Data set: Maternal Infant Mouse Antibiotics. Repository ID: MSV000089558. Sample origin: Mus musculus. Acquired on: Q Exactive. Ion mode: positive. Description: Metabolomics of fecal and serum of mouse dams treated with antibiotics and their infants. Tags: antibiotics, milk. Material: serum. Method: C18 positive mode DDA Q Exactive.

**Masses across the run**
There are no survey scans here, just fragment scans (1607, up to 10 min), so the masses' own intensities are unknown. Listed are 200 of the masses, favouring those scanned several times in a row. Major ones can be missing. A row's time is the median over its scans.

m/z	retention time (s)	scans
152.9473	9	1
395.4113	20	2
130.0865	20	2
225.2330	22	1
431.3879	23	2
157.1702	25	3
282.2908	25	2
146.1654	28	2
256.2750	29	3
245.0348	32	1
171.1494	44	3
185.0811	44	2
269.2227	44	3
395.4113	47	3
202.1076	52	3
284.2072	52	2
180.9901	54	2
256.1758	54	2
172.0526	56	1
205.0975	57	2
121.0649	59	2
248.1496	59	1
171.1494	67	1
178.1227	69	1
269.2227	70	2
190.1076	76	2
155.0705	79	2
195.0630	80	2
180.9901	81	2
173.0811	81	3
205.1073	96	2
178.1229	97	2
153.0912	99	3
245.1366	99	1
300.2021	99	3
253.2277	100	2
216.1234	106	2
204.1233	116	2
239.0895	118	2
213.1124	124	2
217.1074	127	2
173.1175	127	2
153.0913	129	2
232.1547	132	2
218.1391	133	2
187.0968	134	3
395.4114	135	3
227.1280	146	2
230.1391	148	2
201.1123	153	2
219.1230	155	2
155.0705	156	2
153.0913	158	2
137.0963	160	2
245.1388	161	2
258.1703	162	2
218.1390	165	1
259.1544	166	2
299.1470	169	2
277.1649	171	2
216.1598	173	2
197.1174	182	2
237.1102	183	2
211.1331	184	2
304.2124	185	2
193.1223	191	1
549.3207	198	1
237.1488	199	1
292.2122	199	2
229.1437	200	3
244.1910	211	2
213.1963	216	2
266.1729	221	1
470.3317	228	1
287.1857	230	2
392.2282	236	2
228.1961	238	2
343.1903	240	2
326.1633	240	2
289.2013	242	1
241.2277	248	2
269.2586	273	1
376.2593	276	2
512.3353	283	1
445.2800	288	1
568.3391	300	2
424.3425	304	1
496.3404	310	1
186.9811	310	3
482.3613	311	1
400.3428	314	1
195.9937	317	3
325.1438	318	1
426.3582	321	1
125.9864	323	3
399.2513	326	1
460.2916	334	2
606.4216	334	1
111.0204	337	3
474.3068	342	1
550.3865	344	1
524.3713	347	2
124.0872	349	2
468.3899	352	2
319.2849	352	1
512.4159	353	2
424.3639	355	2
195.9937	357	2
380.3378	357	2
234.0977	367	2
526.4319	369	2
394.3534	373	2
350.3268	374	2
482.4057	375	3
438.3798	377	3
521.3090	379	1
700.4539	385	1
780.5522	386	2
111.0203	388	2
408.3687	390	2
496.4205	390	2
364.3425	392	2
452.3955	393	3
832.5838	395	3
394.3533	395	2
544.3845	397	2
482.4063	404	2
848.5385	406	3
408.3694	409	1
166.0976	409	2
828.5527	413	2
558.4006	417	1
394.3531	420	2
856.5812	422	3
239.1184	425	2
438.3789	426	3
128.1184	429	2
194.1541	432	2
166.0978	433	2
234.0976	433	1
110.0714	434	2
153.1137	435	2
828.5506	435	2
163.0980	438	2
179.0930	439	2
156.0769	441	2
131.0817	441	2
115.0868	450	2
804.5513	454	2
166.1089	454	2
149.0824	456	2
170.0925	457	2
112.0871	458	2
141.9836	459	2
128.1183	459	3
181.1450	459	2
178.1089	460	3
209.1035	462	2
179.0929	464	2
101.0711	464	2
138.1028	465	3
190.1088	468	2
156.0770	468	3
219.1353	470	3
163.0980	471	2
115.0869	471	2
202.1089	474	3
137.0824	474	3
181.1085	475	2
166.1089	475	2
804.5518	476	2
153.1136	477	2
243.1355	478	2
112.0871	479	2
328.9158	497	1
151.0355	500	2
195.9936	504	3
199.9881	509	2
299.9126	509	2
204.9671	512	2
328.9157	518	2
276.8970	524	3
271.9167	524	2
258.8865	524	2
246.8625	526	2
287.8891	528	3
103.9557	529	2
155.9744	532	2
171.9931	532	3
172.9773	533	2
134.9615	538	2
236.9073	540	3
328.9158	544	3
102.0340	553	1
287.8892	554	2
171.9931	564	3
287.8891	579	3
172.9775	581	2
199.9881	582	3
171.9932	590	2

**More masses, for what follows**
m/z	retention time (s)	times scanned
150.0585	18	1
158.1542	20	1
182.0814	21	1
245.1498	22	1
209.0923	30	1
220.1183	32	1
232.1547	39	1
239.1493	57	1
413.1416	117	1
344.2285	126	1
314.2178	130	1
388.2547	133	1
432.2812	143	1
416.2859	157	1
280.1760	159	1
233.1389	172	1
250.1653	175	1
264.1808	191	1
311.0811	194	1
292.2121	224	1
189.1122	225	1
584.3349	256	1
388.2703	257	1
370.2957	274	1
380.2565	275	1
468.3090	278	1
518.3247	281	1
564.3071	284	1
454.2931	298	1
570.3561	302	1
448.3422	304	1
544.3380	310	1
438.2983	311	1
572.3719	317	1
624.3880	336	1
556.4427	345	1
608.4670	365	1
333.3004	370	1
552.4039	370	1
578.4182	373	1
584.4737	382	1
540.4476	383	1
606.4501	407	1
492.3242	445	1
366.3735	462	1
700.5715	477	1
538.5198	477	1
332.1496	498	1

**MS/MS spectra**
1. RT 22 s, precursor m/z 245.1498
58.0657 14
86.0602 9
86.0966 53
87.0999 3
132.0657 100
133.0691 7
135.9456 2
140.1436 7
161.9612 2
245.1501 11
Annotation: [M+H]+ of C11H20N2O4; a weak lead is CC(C)CC(N)C(=O)N1CC(O)CC1C(=O)O or something close to it. Likely class: Carboxylic acids and derivatives.
Fragment ions: m/z 58.0657 C3H8N+ (loss of C8H13NO4) | m/z 86.0602 C4H8NO+ (loss of C7H13NO3) | m/z 86.0966 C5H12N+ (loss of C6H9NO4) | m/z 132.0657 C5H10NO3+ (loss of C6H11NO) | m/z 140.1436 C9H18N+ (loss of C2H3NO4) | m/z 245.1501 C11H21N2O4+ (precursor)

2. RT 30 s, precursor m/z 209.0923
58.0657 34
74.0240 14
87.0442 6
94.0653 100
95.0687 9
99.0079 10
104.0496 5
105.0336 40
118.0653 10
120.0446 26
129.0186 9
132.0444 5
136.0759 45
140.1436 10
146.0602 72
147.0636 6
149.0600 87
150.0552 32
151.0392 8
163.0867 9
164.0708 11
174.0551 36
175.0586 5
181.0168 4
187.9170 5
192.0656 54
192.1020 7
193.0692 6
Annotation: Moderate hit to Kynurenine, Nc1ccccc1C(=O)CC(N)C(=O)O; C10H12N2O3 as [M+H]+. The formula is firmer than the structure. Belongs to Organooxygen compounds.
Fragment ions: m/z 74.0240 C2H4NO2+ (loss of C8H9NO) | m/z 94.0653 C6H8N+ (loss of C4H5NO3) | m/z 99.0079 C4H3O3+ (loss of C6H10N2) | m/z 104.0496 C7H6N+ (loss of C3H7NO3) | m/z 118.0653 C8H8N+ (loss of C2H5NO3) | m/z 120.0446 C7H6NO+ (loss of C3H7NO2) | m/z 132.0444 C8H6NO+ (loss of C2H7NO2) | m/z 136.0759 C8H10NO+ (loss of C2H3NO2) | m/z 146.0602 C9H8NO+ (loss of CH5NO2) | m/z 150.0552 C8H8NO2+ (loss of C2H5NO) | m/z 163.0867 C9H11N2O+ (loss of CH2O2) | m/z 164.0708 C9H10NO2+ (loss of CH3NO) | m/z 174.0551 C10H8NO2+ (loss of H2O + NH3) | m/z 192.0656 C10H10NO3+ (loss of NH3)

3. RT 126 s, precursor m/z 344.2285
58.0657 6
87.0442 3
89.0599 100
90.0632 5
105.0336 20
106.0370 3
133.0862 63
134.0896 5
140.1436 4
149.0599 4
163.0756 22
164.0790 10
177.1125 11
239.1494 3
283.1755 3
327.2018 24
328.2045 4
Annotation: [M+NH4]+ of C14H30O8, probably heptaethylene glycol, OCCOCCOCCOCCOCCOCCOCCO. Likely class: Organooxygen compounds.
Possible structures for C14H30O8 [M+NH4]+ (probability): heptaethylene glycol, OCCOCCOCCOCCOCCOCCOCCO, p=86% | something else, p=14%
Fragment ions: m/z 89.0599 C4H9O2+ from *CCOCCO | m/z 105.0336 C7H5O+ | m/z 133.0862 C6H13O3+ from *CCOCCOCCO | m/z 163.0756 C10H11O2+ | m/z 177.1125 C8H17O4+ from *CCOCCOCCOCCO | m/z 327.2018 C14H31O8+ (loss of NH3)

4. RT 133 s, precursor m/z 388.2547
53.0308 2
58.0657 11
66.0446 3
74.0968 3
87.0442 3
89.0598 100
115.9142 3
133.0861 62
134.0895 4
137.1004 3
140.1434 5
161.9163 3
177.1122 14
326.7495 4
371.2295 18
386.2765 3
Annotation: [M+NH4]+ of C16H34O9, probably Octaethylene glycol, OCCOCCOCCOCCOCCOCCOCCOCCO. Likely class: Organooxygen compounds.
Possible structures for C16H34O9 [M+NH4]+ (probability): Octaethylene glycol, OCCOCCOCCOCCOCCOCCOCCOCCO, p=88% | something else, p=12%
Fragment ions: m/z 89.0598 C4H9O2+ from *CCOCCO | m/z 133.0861 C6H13O3+ from *CCOCCOCCO | m/z 177.1122 C8H17O4+ from *CCOCCOCCOCCO

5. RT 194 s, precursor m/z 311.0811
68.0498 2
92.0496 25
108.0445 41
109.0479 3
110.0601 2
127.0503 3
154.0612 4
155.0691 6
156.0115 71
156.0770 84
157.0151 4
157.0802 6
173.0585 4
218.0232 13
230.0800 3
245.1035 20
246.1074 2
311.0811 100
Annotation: [M+H]+ of Sulfadimethoxine (C12H14N4O4S); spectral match. COc1cc(NS(=O)(=O)c2ccc(N)cc2)nc(OC)n1 Could also be Sulfadoxine (COc1ncnc(NS(=O)(=O)c2ccc(N)cc2)c1OC). Class: Benzenoids > Benzene and substituted derivatives.
Fragment ions: m/z 92.0496 C6H6N+ | m/z 108.0445 C6H6NO+ | m/z 110.0601 C6H8NO+ | m/z 127.0503 C5H7N2O2+ (loss of C7H8N2O2S) | m/z 154.0612 C6H8N3O2+ (loss of C6H7NO2S) | m/z 156.0115 C6H6NO2S+ (loss of C6H9N3O2) | m/z 156.0770 C6H10N3O2+ (loss of C6H5NO2S) | m/z 218.0232 C6H8N3O4S+ (loss of C6H7N) | m/z 245.1035 C12H13N4O2+ (loss of H2O2S) | m/z 311.0811 C12H15N4O4S+ (precursor)

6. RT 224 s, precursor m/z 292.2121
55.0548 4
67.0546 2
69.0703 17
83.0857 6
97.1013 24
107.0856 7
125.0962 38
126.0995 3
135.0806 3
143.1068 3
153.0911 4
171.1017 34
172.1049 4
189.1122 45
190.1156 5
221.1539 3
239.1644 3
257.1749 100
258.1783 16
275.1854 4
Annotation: [M+NH4]+ of C14H26O5; best candidate, uncertain: neopentyl glycol azelate, CC(C)(CO)COC(=O)CCCCCCCC(=O)O. Likely class: Hydroxy acids and derivatives.
Possible structures for C14H26O5 [M+NH4]+ (probability): neopentyl glycol azelate, CC(C)(CO)COC(=O)CCCCCCCC(=O)O, p=54% | 9-(5-hydroxypentoxy)-9-oxononanoic acid, O=C(O)CCCCCCCC(=O)OCCCCCO, p=4% | something else, p=42%
Fragment ions: m/z 69.0703 C5H9+ | m/z 83.0857 C6H11+ | m/z 97.1013 C7H13+ (loss of C7H17NO5) | m/z 107.0856 C8H11+ | m/z 125.0962 C8H13O+ | m/z 189.1122 C9H17O4+ (loss of C5H13NO) | m/z 257.1749 C14H25O4+ (loss of H2O + NH3)

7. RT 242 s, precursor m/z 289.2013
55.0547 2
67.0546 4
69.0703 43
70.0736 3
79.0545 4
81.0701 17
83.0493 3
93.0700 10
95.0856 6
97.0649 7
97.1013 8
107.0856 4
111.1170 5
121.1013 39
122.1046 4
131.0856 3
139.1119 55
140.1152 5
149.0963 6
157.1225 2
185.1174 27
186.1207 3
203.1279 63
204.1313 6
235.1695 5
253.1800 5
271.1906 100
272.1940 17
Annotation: [M+H]+ of C15H28O5; best candidate, uncertain: neopentyl glycol sebacate, CC(C)(CO)COC(=O)CCCCCCCCC(=O)O.
Possible structures for C15H28O5 [M+H]+ (probability): neopentyl glycol sebacate, CC(C)(CO)COC(=O)CCCCCCCCC(=O)O, p=51% | 10-(5-hydroxypentoxy)-10-oxodecanoic acid, O=C(O)CCCCCCCCC(=O)OCCCCCO, p=4% | 10-(4-hydroxypentoxy)-10-oxodecanoic acid, CC(O)CCCOC(=O)CCCCCCCCC(=O)O, p=4% | something else, p=41%
Fragment ions: m/z 67.0546 C5H7+ | m/z 69.0703 C5H9+ | m/z 81.0701 C6H9+ | m/z 93.0700 C7H9+ | m/z 95.0856 C7H11+ (loss of C8H18O5) | m/z 97.0649 C6H9O+ (loss of C9H20O4) | m/z 97.1013 C7H13+ (loss of C8H16O5) | m/z 107.0856 C8H11+ | m/z 111.1170 C8H15+ (loss of C7H14O5) | m/z 121.1013 C9H13+ | m/z 139.1119 C9H15O+ (loss of C6H14O4) | m/z 149.0963 C10H13O+ | m/z 185.1174 C10H17O3+ (loss of C5H12O2) | m/z 203.1279 C10H19O4+ (loss of C5H10O) | m/z 235.1695 C15H23O2+ (loss of 3 H2O) | m/z 253.1800 C15H25O3+ (loss of 2 H2O) | m/z 271.1906 C15H27O4+ (loss of H2O)

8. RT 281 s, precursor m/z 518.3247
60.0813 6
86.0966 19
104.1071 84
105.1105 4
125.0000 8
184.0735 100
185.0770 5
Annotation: Level 3: LPC 18:3 | C26H48NO7P | [M+H]+. The chain is known only by its carbons and double bonds.
Fragment ions: m/z 60.0813 C3H10N+ | m/z 86.0966 C5H12N+ | m/z 104.1071 C5H14NO+ | m/z 125.0000 C2H6O4P+ | m/z 184.0735 C5H15NO4P+

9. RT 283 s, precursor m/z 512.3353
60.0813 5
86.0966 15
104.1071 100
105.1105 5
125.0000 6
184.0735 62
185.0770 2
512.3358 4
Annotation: Tentatively the lipid LPC 16:0;O (C24H50NO8P, [M+H]+).
Fragment ions: m/z 60.0813 C3H10N+ | m/z 86.0966 C5H12N+ | m/z 104.1071 C5H14NO+ | m/z 125.0000 C2H6O4P+ | m/z 184.0735 C5H15NO4P+ | m/z 512.3358 C24H51NO8P+ (precursor)

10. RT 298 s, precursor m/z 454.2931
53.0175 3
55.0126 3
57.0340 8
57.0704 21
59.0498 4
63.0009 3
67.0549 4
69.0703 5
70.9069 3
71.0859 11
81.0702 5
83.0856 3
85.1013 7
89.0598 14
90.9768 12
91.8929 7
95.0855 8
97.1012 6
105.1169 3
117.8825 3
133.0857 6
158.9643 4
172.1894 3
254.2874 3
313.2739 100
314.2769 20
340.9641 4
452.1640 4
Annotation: Level 3: LPE 16:0 | C21H44NO7P | [M+H]+. The spectrum gives chain length, not branching or attachment site.
Fragment ions: m/z 57.0340 C3H5O+ | m/z 57.0704 C4H9+ | m/z 69.0703 C5H9+ | m/z 71.0859 C5H11+ | m/z 81.0702 C6H9+ | m/z 85.1013 C6H13+ | m/z 89.0598 C4H9O2+ | m/z 95.0855 C7H11+ | m/z 97.1012 C7H13+ | m/z 133.0857 C6H13O3+ | m/z 313.2739 C19H37O3+ (loss of C2H8NO4P)

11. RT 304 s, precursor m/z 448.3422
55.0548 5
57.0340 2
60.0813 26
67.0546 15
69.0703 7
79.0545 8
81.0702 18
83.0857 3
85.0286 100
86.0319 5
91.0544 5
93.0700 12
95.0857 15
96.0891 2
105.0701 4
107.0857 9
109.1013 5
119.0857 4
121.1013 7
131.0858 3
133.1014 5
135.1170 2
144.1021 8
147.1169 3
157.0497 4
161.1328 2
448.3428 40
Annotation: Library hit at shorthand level: CAR 20:4 | C27H45NO4 | [M+H]+. Class: acylcarnitine.
Fragment ions: m/z 55.0548 C4H7+ | m/z 57.0340 C3H5O+ | m/z 60.0813 C3H10N+ | m/z 67.0546 C5H7+ | m/z 69.0703 C5H9+ | m/z 79.0545 C6H7+ | m/z 81.0702 C6H9+ | m/z 83.0857 C6H11+ | m/z 85.0286 C4H5O2+ | m/z 91.0544 C7H7+ | m/z 93.0700 C7H9+ | m/z 95.0857 C7H11+ | m/z 105.0701 C8H9+ | m/z 107.0857 C8H11+ | m/z 109.1013 C8H13+ | m/z 119.0857 C9H11+ | m/z 121.1013 C9H13+ | m/z 131.0858 C10H11+ | m/z 133.1014 C10H13+ | m/z 135.1170 C10H15+ | m/z 144.1021 C7H14NO2+ | m/z 147.1169 C11H15+ | m/z 157.0497 C7H9O4+ | m/z 161.1328 C12H17+ | m/z 448.3428 C27H46NO4+ (precursor)

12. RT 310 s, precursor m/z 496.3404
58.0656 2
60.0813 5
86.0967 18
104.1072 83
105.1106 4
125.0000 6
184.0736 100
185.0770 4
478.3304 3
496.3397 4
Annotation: Lipid: LPC 16:0 (C24H50NO7P, [M+H]+).
Fragment ions: m/z 60.0813 C3H10N+ | m/z 86.0967 C5H12N+ | m/z 104.1072 C5H14NO+ | m/z 125.0000 C2H6O4P+ | m/z 184.0736 C5H15NO4P+ | m/z 496.3397 C24H51NO7P+ (precursor)

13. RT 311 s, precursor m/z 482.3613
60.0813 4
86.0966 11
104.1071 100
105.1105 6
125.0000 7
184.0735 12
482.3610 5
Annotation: LPC O-16:0, C24H52NO6P, [M+H]+ (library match). Branching and the place of the chain on the backbone are not determined. Belongs to ether lysophosphatidylcholine.
Fragment ions: m/z 60.0813 C3H10N+ | m/z 86.0966 C5H12N+ | m/z 104.1071 C5H14NO+ | m/z 125.0000 C2H6O4P+ | m/z 184.0735 C5H15NO4P+ | m/z 482.3610 C24H53NO6P+ (precursor)

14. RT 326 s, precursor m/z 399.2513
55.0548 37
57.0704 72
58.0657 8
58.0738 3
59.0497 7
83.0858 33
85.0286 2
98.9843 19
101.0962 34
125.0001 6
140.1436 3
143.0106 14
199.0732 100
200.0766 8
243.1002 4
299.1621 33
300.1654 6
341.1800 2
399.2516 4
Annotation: Best structure, with high confidence: Tri(butoxyethyl)phosphate, CCCCOCCOP(=O)(OCCOCCCC)OCCOCCCC (C18H39O7P, [M+H]+). Likely class: Organic phosphoric acids and derivatives.
Possible structures for C18H39O7P [M+H]+ (probability): Tri(butoxyethyl)phosphate, CCCCOCCOP(=O)(OCCOCCCC)OCCOCCCC, p=96% | something else, p=4%
Fragment ions: m/z 55.0548 C4H7+ | m/z 57.0704 C4H9+ from *CCCC | m/z 59.0497 C3H7O+ | m/z 83.0858 C6H11+ | m/z 98.9843 H4O4P+ | m/z 101.0962 C6H13O+ from *CCOCCCC | m/z 125.0001 C2H6O4P+ | m/z 143.0106 C2H8O5P+ | m/z 199.0732 C6H16O5P+ | m/z 299.1621 C12H28O6P+ from *OP(=O)(OCCOCCCC)OCCOCCCC | m/z 399.2516 C18H40O7P+ (precursor)

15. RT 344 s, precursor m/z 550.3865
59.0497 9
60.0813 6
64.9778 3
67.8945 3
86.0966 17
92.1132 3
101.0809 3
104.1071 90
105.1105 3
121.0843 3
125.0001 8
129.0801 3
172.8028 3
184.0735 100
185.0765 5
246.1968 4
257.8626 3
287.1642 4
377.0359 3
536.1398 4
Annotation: LPC 20:1, C28H56NO7P, [M+H]+; lysophosphatidylcholine by its class-specific fragments.
Fragment ions: m/z 59.0497 C3H7O+ | m/z 60.0813 C3H10N+ | m/z 86.0966 C5H12N+ | m/z 104.1071 C5H14NO+ | m/z 125.0001 C2H6O4P+ | m/z 184.0735 C5H15NO4P+

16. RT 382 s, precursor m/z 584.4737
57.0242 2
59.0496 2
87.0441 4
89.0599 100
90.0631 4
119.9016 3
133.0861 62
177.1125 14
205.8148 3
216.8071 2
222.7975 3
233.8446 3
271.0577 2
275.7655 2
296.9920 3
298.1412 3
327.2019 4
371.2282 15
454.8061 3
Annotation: [M+NH4]+ of C30H62O9; a weak lead is CCCCCCCCCCCCCCOCCOCCOCCOCCOCCOCCOCCOCCO or something close to it. Likely class: Organooxygen compounds.
Fragment ions: m/z 89.0599 C4H9O2+ | m/z 133.0861 C6H13O3+ | m/z 177.1125 C8H17O4+ | m/z 371.2282 C16H35O9+

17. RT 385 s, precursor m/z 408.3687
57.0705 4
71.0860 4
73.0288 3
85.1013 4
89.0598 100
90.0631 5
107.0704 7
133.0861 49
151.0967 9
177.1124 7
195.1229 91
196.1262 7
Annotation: [M+NH4]+ of C22H46O5; a weak lead is 2-[2-[2-(2-tetradecoxyethoxy)ethoxy]ethoxy]ethanol, CCCCCCCCCCCCCCOCCOCCOCCOCCO or something close to it. Likely class: Organooxygen compounds.
Fragment ions: m/z 57.0705 C4H9+ | m/z 71.0860 C5H11+ | m/z 107.0704 C4H11O3+ | m/z 151.0967 C6H15O4+ | m/z 195.1229 C8H19O5+

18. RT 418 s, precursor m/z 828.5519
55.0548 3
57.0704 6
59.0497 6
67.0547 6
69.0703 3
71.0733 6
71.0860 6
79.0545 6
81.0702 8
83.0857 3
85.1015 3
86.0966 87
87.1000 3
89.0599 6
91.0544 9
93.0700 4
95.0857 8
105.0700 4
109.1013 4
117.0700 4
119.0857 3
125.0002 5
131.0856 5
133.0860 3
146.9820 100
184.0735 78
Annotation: Likely the lipid PC 38:6 (C46H80NO8P, [M+Na]+).
Fragment ions: m/z 57.0704 C4H9+ | m/z 59.0497 C3H7O+ | m/z 67.0547 C5H7+ | m/z 71.0860 C5H11+ | m/z 79.0545 C6H7+ | m/z 81.0702 C6H9+ | m/z 86.0966 C5H12N+ | m/z 91.0544 C7H7+ | m/z 93.0700 C7H9+ | m/z 95.0857 C7H11+ | m/z 109.1013 C8H13+ | m/z 117.0700 C9H9+ | m/z 131.0856 C10H11+ | m/z 146.9820 C2H5NaO4P+

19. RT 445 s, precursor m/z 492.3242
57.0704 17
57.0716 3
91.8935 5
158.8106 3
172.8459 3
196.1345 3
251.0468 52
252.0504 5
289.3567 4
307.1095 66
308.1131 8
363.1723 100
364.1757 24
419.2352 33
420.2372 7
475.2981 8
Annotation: [M+NH4]+ of C28H43O4P; a weak lead is bis(2,4-ditert-butylphenyl) hydrogen phosphate, CC(C)(C)c1ccc(OP(=O)(O)Oc2ccc(C(C)(C)C)cc2C(C)(C)C)c(C(C)(C)C)c1 or something close to it. Likely class: Organic phosphoric acids and derivatives.
Possible structures for C28H43O4P [M+NH4]+ (probability): bis(2,4-ditert-butylphenyl) hydrogen phosphate, CC(C)(C)c1ccc(OP(=O)(O)Oc2ccc(C(C)(C)C)cc2C(C)(C)C)c(C(C)(C)C)c1, p=38% | bis(2,6-ditert-butylphenyl) hydrogen phosphate, CC(C)(C)c1cccc(C(C)(C)C)c1OP(=O)(O)Oc1c(C(C)(C)C)cccc1C(C)(C)C, p=4% | bis(3,5-ditert-butylphenyl) hydrogen phosphate, CC(C)(C)c1cc(OP(=O)(O)Oc2cc(C(C)(C)C)cc(C(C)(C)C)c2)cc(C(C)(C)C)c1, p=3% | something else, p=55%
Fragment ions: m/z 57.0704 C4H9+ | m/z 251.0468 C12H12O4P+ | m/z 307.1095 C16H20O4P+ (loss of C12H27N) | m/z 363.1723 C20H28O4P+ (loss of C8H19N) | m/z 419.2352 C24H36O4P+ (loss of C4H11N) | m/z 475.2981 C28H44O4P+ (loss of NH3)

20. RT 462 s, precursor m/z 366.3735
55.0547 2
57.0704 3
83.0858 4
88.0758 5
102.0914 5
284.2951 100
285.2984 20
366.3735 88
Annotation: Likely N-cyclohexyloctadecanamide, CCCCCCCCCCCCCCCCCC(=O)NC1CCCCC1 or a close isomer (C24H47NO, [M+H]+). Likely class: Fatty Acyls.
Fragment ions: m/z 88.0758 C4H10NO+ | m/z 102.0914 C5H12NO+ | m/z 284.2951 C18H38NO+ (loss of C6H10) | m/z 366.3735 C24H48NO+ (precursor)

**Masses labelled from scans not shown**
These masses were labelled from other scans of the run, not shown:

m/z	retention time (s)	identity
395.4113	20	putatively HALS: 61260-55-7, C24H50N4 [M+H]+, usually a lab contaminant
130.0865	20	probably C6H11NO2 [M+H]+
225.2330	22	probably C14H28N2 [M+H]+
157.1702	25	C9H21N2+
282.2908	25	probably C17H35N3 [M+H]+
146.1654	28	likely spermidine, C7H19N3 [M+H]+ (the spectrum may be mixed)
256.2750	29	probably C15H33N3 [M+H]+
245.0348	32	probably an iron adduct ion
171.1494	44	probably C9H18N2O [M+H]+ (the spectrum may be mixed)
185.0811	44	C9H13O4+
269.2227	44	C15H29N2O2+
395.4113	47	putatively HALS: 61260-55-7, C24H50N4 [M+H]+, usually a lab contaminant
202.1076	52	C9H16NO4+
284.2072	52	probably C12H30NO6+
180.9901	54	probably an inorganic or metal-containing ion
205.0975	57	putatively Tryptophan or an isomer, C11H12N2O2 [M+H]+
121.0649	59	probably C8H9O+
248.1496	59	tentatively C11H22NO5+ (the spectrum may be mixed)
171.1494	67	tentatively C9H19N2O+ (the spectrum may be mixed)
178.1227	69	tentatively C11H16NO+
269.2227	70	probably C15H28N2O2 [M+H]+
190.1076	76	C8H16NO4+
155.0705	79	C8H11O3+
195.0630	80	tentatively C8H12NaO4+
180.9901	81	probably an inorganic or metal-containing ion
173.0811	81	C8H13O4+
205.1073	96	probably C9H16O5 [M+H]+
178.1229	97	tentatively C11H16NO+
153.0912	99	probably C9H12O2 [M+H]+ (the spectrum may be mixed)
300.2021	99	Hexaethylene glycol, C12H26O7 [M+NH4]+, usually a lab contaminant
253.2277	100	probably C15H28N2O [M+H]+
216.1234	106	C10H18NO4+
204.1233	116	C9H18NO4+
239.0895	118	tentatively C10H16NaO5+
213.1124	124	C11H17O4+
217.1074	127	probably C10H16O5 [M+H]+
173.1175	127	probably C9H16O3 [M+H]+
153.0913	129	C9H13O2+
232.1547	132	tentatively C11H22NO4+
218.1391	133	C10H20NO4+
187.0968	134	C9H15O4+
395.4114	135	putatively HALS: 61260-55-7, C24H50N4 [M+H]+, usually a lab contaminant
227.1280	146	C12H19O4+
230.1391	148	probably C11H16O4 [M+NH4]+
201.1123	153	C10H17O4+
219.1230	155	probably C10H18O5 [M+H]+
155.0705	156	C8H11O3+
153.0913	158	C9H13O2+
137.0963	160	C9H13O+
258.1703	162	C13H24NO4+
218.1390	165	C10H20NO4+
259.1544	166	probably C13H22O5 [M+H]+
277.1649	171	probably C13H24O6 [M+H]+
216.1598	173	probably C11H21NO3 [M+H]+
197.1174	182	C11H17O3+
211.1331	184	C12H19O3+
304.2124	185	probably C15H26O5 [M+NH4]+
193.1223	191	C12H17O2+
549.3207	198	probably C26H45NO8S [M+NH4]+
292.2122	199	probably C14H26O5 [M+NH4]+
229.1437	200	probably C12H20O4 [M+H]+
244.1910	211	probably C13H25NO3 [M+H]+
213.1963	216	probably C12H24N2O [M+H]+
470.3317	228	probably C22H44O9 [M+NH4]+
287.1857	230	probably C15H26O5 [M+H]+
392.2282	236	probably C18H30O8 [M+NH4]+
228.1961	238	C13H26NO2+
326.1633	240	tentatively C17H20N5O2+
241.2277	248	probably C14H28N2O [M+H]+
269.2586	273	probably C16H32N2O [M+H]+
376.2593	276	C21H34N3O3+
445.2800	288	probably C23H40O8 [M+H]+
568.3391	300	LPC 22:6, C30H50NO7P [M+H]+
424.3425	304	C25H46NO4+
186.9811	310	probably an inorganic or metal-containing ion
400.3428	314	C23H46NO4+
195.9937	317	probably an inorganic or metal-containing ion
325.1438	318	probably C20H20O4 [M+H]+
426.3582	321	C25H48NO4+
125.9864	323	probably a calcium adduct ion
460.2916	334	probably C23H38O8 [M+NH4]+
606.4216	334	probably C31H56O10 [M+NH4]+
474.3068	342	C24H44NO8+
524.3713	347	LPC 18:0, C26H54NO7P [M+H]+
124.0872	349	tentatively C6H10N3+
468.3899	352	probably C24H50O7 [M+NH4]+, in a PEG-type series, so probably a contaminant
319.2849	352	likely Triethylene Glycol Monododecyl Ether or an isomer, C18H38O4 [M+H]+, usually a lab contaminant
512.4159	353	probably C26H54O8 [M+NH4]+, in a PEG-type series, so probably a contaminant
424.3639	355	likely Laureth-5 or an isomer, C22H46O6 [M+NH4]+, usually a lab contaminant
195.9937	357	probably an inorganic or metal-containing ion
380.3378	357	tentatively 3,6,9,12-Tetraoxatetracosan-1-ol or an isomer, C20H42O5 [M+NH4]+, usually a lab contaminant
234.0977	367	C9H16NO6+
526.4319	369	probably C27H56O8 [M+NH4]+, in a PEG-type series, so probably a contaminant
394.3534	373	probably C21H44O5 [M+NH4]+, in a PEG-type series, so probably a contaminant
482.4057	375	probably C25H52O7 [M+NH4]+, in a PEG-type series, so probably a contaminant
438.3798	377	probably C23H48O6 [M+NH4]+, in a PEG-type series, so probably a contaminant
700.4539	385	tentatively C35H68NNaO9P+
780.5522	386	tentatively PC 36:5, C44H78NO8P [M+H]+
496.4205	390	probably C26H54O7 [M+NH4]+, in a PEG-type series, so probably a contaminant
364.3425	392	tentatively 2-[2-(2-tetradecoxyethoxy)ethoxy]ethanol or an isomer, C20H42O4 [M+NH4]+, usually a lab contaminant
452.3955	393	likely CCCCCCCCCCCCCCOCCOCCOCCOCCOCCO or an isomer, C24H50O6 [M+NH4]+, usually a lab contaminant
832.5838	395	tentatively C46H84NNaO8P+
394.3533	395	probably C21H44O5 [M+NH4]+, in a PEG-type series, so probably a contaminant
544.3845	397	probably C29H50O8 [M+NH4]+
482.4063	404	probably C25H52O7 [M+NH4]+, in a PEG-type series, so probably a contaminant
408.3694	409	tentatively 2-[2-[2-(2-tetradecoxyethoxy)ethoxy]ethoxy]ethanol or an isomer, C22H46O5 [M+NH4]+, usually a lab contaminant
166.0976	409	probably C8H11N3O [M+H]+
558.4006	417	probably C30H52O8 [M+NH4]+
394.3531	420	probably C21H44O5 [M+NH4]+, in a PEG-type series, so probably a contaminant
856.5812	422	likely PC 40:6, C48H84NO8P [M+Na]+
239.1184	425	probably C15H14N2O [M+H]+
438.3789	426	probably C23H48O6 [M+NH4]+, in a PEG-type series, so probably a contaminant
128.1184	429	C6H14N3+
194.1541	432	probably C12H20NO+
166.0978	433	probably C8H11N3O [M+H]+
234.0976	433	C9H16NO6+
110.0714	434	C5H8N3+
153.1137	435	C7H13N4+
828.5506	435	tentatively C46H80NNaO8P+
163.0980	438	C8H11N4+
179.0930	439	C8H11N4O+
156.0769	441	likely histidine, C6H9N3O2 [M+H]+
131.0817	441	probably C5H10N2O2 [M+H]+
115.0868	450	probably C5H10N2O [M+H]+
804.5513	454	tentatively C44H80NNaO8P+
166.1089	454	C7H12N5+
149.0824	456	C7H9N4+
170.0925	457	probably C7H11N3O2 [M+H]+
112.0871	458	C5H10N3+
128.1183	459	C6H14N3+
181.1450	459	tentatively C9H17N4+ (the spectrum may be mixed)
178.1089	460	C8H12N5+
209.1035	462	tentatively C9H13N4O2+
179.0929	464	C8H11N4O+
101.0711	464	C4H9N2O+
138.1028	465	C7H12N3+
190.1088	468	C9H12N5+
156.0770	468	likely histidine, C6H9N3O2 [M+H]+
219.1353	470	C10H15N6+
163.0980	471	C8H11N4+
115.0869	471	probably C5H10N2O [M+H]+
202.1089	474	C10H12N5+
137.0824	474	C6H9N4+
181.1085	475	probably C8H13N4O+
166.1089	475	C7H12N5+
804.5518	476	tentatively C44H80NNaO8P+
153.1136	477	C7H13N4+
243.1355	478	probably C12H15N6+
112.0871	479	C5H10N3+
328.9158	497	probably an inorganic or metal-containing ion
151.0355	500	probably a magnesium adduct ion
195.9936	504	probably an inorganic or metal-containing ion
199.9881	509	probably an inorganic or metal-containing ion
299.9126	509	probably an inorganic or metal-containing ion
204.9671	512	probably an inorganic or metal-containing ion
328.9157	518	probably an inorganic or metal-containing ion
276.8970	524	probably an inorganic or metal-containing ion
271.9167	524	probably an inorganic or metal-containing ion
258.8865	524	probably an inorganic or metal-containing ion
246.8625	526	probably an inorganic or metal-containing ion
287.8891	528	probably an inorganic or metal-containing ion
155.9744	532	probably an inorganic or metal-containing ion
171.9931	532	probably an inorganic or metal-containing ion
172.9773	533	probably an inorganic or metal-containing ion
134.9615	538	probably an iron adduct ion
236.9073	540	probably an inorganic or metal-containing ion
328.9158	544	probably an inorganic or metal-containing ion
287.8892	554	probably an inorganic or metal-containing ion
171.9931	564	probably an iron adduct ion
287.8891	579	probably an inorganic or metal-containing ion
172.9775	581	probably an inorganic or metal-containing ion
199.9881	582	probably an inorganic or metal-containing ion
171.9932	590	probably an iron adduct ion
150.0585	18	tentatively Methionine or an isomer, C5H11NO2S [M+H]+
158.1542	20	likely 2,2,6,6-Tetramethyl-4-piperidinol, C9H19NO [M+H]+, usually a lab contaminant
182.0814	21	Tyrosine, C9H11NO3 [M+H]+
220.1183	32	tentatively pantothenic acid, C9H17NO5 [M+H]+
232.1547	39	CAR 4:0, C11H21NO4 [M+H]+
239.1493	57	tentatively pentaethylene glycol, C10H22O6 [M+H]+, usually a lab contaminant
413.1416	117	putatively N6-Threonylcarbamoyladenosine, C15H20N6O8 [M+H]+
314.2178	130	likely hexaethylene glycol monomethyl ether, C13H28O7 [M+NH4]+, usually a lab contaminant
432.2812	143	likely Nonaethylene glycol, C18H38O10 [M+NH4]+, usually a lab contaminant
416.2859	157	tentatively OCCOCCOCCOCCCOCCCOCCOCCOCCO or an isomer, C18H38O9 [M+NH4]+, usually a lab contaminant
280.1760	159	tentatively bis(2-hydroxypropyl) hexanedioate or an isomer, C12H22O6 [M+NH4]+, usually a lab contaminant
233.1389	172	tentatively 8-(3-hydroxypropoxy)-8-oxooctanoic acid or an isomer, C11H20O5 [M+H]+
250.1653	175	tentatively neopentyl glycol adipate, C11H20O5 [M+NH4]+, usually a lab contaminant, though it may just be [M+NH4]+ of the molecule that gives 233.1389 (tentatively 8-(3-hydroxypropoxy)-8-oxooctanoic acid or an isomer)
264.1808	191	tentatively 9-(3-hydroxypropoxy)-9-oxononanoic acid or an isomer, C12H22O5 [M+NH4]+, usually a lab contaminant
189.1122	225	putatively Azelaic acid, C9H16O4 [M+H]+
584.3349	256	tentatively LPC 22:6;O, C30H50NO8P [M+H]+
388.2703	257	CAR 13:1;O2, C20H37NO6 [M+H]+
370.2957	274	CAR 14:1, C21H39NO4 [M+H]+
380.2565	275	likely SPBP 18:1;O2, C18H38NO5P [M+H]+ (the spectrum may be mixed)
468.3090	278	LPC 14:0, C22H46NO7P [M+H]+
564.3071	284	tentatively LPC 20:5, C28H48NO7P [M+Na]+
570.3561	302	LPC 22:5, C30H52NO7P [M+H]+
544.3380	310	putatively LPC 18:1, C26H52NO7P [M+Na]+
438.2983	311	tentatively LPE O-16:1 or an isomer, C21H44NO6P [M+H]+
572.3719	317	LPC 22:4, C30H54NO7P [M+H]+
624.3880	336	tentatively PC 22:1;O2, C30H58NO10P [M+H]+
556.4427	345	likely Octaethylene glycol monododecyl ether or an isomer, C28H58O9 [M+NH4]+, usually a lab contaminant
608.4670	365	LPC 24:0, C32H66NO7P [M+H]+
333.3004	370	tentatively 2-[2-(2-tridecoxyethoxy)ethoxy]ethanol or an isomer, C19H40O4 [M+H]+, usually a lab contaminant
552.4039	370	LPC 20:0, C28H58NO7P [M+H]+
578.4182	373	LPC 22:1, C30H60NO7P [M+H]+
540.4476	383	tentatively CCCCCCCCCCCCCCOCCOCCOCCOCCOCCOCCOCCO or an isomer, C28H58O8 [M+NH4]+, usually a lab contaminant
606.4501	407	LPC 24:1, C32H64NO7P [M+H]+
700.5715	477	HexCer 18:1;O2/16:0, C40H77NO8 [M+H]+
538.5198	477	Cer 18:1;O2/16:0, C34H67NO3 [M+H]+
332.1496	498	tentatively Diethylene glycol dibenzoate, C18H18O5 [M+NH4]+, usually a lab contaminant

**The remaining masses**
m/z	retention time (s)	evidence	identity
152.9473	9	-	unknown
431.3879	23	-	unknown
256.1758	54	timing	probably [M+NH4]+ of the molecule that gives 239.1493 (tentatively pentaethylene glycol), usually a lab contaminant
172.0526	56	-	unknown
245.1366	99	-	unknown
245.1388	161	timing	probably [M+H-H2O]+ of the molecule that gives 280.1760 (tentatively bis(2-hydroxypropyl) hexanedioate or an isomer), usually a lab contaminant
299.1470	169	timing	probably [M+Na]+ of the molecule that gives 277.1649 (C13H24O6)
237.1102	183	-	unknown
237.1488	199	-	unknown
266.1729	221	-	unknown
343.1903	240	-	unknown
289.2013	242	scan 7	tentatively neopentyl glycol sebacate, C15H28O5 [M+H]+, usually a lab contaminant
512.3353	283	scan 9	tentatively LPC 16:0;O, C24H50NO8P [M+H]+
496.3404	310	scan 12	LPC 16:0, C24H50NO7P [M+H]+
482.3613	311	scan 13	putatively LPC O-16:0, C24H52NO6P [M+H]+
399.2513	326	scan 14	Tri(butoxyethyl)phosphate, C18H39O7P [M+H]+, usually a lab contaminant
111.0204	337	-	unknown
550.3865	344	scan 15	LPC 20:1, C28H56NO7P [M+H]+
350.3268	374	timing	probably [M+NH4]+ of the molecule that gives 333.3004 (tentatively 2-[2-(2-tridecoxyethoxy)ethoxy]ethanol or an isomer), usually a lab contaminant
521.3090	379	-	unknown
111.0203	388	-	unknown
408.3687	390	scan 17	tentatively 2-[2-[2-(2-tetradecoxyethoxy)ethoxy]ethoxy]ethanol or an isomer, C22H46O5 [M+NH4]+, usually a lab contaminant
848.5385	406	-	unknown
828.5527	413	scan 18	likely PC 38:6, C46H80NO8P [M+Na]+
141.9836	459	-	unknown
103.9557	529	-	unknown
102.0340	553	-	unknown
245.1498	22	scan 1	tentatively CC(C)CC(N)C(=O)N1CC(O)CC1C(=O)O or an isomer, C11H20N2O4 [M+H]+
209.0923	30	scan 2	tentatively Kynurenine or an isomer, C10H12N2O3 [M+H]+
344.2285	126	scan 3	likely heptaethylene glycol, C14H30O8 [M+NH4]+, usually a lab contaminant
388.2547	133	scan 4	likely Octaethylene glycol, C16H34O9 [M+NH4]+, usually a lab contaminant
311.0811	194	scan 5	putatively Sulfadimethoxine or an isomer, C12H14N4O4S [M+H]+, often an added standard
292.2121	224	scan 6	tentatively neopentyl glycol azelate, C14H26O5 [M+NH4]+, usually a lab contaminant
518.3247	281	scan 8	LPC 18:3, C26H48NO7P [M+H]+
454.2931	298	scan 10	LPE 16:0, C21H44NO7P [M+H]+
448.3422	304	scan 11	putatively CAR 20:4, C27H45NO4 [M+H]+
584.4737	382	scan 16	tentatively CCCCCCCCCCCCCCOCCOCCOCCOCCOCCOCCOCCOCCO or an isomer, C30H62O9 [M+NH4]+, usually a lab contaminant
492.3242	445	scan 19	tentatively bis(2,4-ditert-butylphenyl) hydrogen phosphate or an isomer, C28H43O4P [M+NH4]+, usually a lab contaminant
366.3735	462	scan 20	likely N-cyclohexyloctadecanamide or an isomer, C24H47NO [M+H]+, usually a lab contaminant

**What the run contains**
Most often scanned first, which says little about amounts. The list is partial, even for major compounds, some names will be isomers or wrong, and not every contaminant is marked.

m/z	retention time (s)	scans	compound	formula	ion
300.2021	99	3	Hexaethylene glycol, usually a lab contaminant	C12H26O7	[M+NH4]+
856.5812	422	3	likely PC 40:6	C48H84NO8P	[M+Na]+
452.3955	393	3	likely CCCCCCCCCCCCCCOCCOCCOCCOCCOCCO or an isomer, usually a lab contaminant	C24H50O6	[M+NH4]+
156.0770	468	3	likely histidine	C6H9N3O2	[M+H]+
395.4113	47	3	putatively HALS: 61260-55-7, usually a lab contaminant	C24H50N4	[M+H]+
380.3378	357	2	tentatively 3,6,9,12-Tetraoxatetracosan-1-ol or an isomer, usually a lab contaminant	C20H42O5	[M+NH4]+
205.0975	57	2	putatively Tryptophan or an isomer	C11H12N2O2	[M+H]+
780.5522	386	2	tentatively PC 36:5	C44H78NO8P	[M+H]+
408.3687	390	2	tentatively 2-[2-[2-(2-tetradecoxyethoxy)ethoxy]ethoxy]ethanol or an isomer, usually a lab contaminant	C22H46O5	[M+NH4]+
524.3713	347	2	LPC 18:0	C26H54NO7P	[M+H]+
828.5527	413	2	likely PC 38:6	C46H80NO8P	[M+Na]+
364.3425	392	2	tentatively 2-[2-(2-tetradecoxyethoxy)ethoxy]ethanol or an isomer, usually a lab contaminant	C20H42O4	[M+NH4]+
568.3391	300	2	LPC 22:6	C30H50NO7P	[M+H]+
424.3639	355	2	likely Laureth-5 or an isomer, usually a lab contaminant	C22H46O6	[M+NH4]+
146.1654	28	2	likely spermidine (the spectrum may be mixed)	C7H19N3	[M+H]+
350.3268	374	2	tentatively 2-[2-(2-tridecoxyethoxy)ethoxy]ethanol or an isomer, usually a lab contaminant	C19H40O4	probably [M+NH4]+
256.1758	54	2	tentatively pentaethylene glycol, usually a lab contaminant	C10H22O6	probably [M+NH4]+
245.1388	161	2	tentatively bis(2-hydroxypropyl) hexanedioate or an isomer, usually a lab contaminant	C12H22O6	probably [M+H-H2O]+
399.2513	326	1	Tri(butoxyethyl)phosphate, usually a lab contaminant	C18H39O7P	[M+H]+
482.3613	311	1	putatively LPC O-16:0	C24H52NO6P	[M+H]+
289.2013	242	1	tentatively neopentyl glycol sebacate, usually a lab contaminant	C15H28O5	[M+H]+
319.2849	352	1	likely Triethylene Glycol Monododecyl Ether or an isomer, usually a lab contaminant	C18H38O4	[M+H]+
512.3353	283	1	tentatively LPC 16:0;O	C24H50NO8P	[M+H]+
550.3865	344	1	LPC 20:1	C28H56NO7P	[M+H]+
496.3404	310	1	LPC 16:0	C24H50NO7P	[M+H]+
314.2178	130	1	likely hexaethylene glycol monomethyl ether, usually a lab contaminant	C13H28O7	[M+NH4]+
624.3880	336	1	tentatively PC 22:1;O2	C30H58NO10P	[M+H]+
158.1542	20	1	likely 2,2,6,6-Tetramethyl-4-piperidinol, usually a lab contaminant	C9H19NO	[M+H]+
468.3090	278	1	LPC 14:0	C22H46NO7P	[M+H]+
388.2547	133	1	likely Octaethylene glycol, usually a lab contaminant	C16H34O9	[M+NH4]+
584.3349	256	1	tentatively LPC 22:6;O	C30H50NO8P	[M+H]+
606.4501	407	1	LPC 24:1	C32H64NO7P	[M+H]+
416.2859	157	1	tentatively OCCOCCOCCOCCCOCCCOCCOCCOCCO or an isomer, usually a lab contaminant	C18H38O9	[M+NH4]+
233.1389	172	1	tentatively 8-(3-hydroxypropoxy)-8-oxooctanoic acid or an isomer	C11H20O5	[M+H]+
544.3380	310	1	putatively LPC 18:1	C26H52NO7P	[M+Na]+
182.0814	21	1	Tyrosine	C9H11NO3	[M+H]+
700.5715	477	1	HexCer 18:1;O2/16:0	C40H77NO8	[M+H]+
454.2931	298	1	LPE 16:0	C21H44NO7P	[M+H]+
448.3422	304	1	putatively CAR 20:4	C27H45NO4	[M+H]+
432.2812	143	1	likely Nonaethylene glycol, usually a lab contaminant	C18H38O10	[M+NH4]+
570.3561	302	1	LPC 22:5	C30H52NO7P	[M+H]+
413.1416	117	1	putatively N6-Threonylcarbamoyladenosine	C15H20N6O8	[M+H]+
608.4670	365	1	LPC 24:0	C32H66NO7P	[M+H]+
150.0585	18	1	tentatively Methionine or an isomer	C5H11NO2S	[M+H]+
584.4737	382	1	tentatively CCCCCCCCCCCCCCOCCOCCOCCOCCOCCOCCOCCOCCO or an isomer, usually a lab contaminant	C30H62O9	[M+NH4]+
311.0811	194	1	putatively Sulfadimethoxine or an isomer, often an added standard	C12H14N4O4S	[M+H]+
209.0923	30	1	tentatively Kynurenine or an isomer	C10H12N2O3	[M+H]+
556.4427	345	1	likely Octaethylene glycol monododecyl ether or an isomer, usually a lab contaminant	C28H58O9	[M+NH4]+
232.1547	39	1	CAR 4:0	C11H21NO4	[M+H]+
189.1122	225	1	putatively Azelaic acid	C9H16O4	[M+H]+
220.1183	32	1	tentatively pantothenic acid	C9H17NO5	[M+H]+
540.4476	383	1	tentatively CCCCCCCCCCCCCCOCCOCCOCCOCCOCCOCCOCCO or an isomer, usually a lab contaminant	C28H58O8	[M+NH4]+
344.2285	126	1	likely heptaethylene glycol, usually a lab contaminant	C14H30O8	[M+NH4]+
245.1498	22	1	tentatively CC(C)CC(N)C(=O)N1CC(O)CC1C(=O)O or an isomer	C11H20N2O4	[M+H]+
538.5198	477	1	Cer 18:1;O2/16:0	C34H67NO3	[M+H]+
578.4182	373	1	LPC 22:1	C30H60NO7P	[M+H]+
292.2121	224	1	tentatively neopentyl glycol azelate, usually a lab contaminant	C14H26O5	[M+NH4]+
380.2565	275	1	likely SPBP 18:1;O2 (the spectrum may be mixed)	C18H38NO5P	[M+H]+
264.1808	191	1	tentatively 9-(3-hydroxypropoxy)-9-oxononanoic acid or an isomer, usually a lab contaminant	C12H22O5	[M+NH4]+
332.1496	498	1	tentatively Diethylene glycol dibenzoate, usually a lab contaminant	C18H18O5	[M+NH4]+
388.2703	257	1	CAR 13:1;O2	C20H37NO6	[M+H]+
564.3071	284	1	tentatively LPC 20:5	C28H48NO7P	[M+Na]+
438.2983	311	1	tentatively LPE O-16:1 or an isomer	C21H44NO6P	[M+H]+
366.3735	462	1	likely N-cyclohexyloctadecanamide or an isomer, usually a lab contaminant	C24H47NO	[M+H]+
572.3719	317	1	LPC 22:4	C30H54NO7P	[M+H]+
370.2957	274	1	CAR 14:1	C21H39NO4	[M+H]+
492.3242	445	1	tentatively bis(2,4-ditert-butylphenyl) hydrogen phosphate or an isomer, usually a lab contaminant	C28H43O4P	[M+NH4]+
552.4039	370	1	LPC 20:0	C28H58NO7P	[M+H]+
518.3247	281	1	LPC 18:3	C26H48NO7P	[M+H]+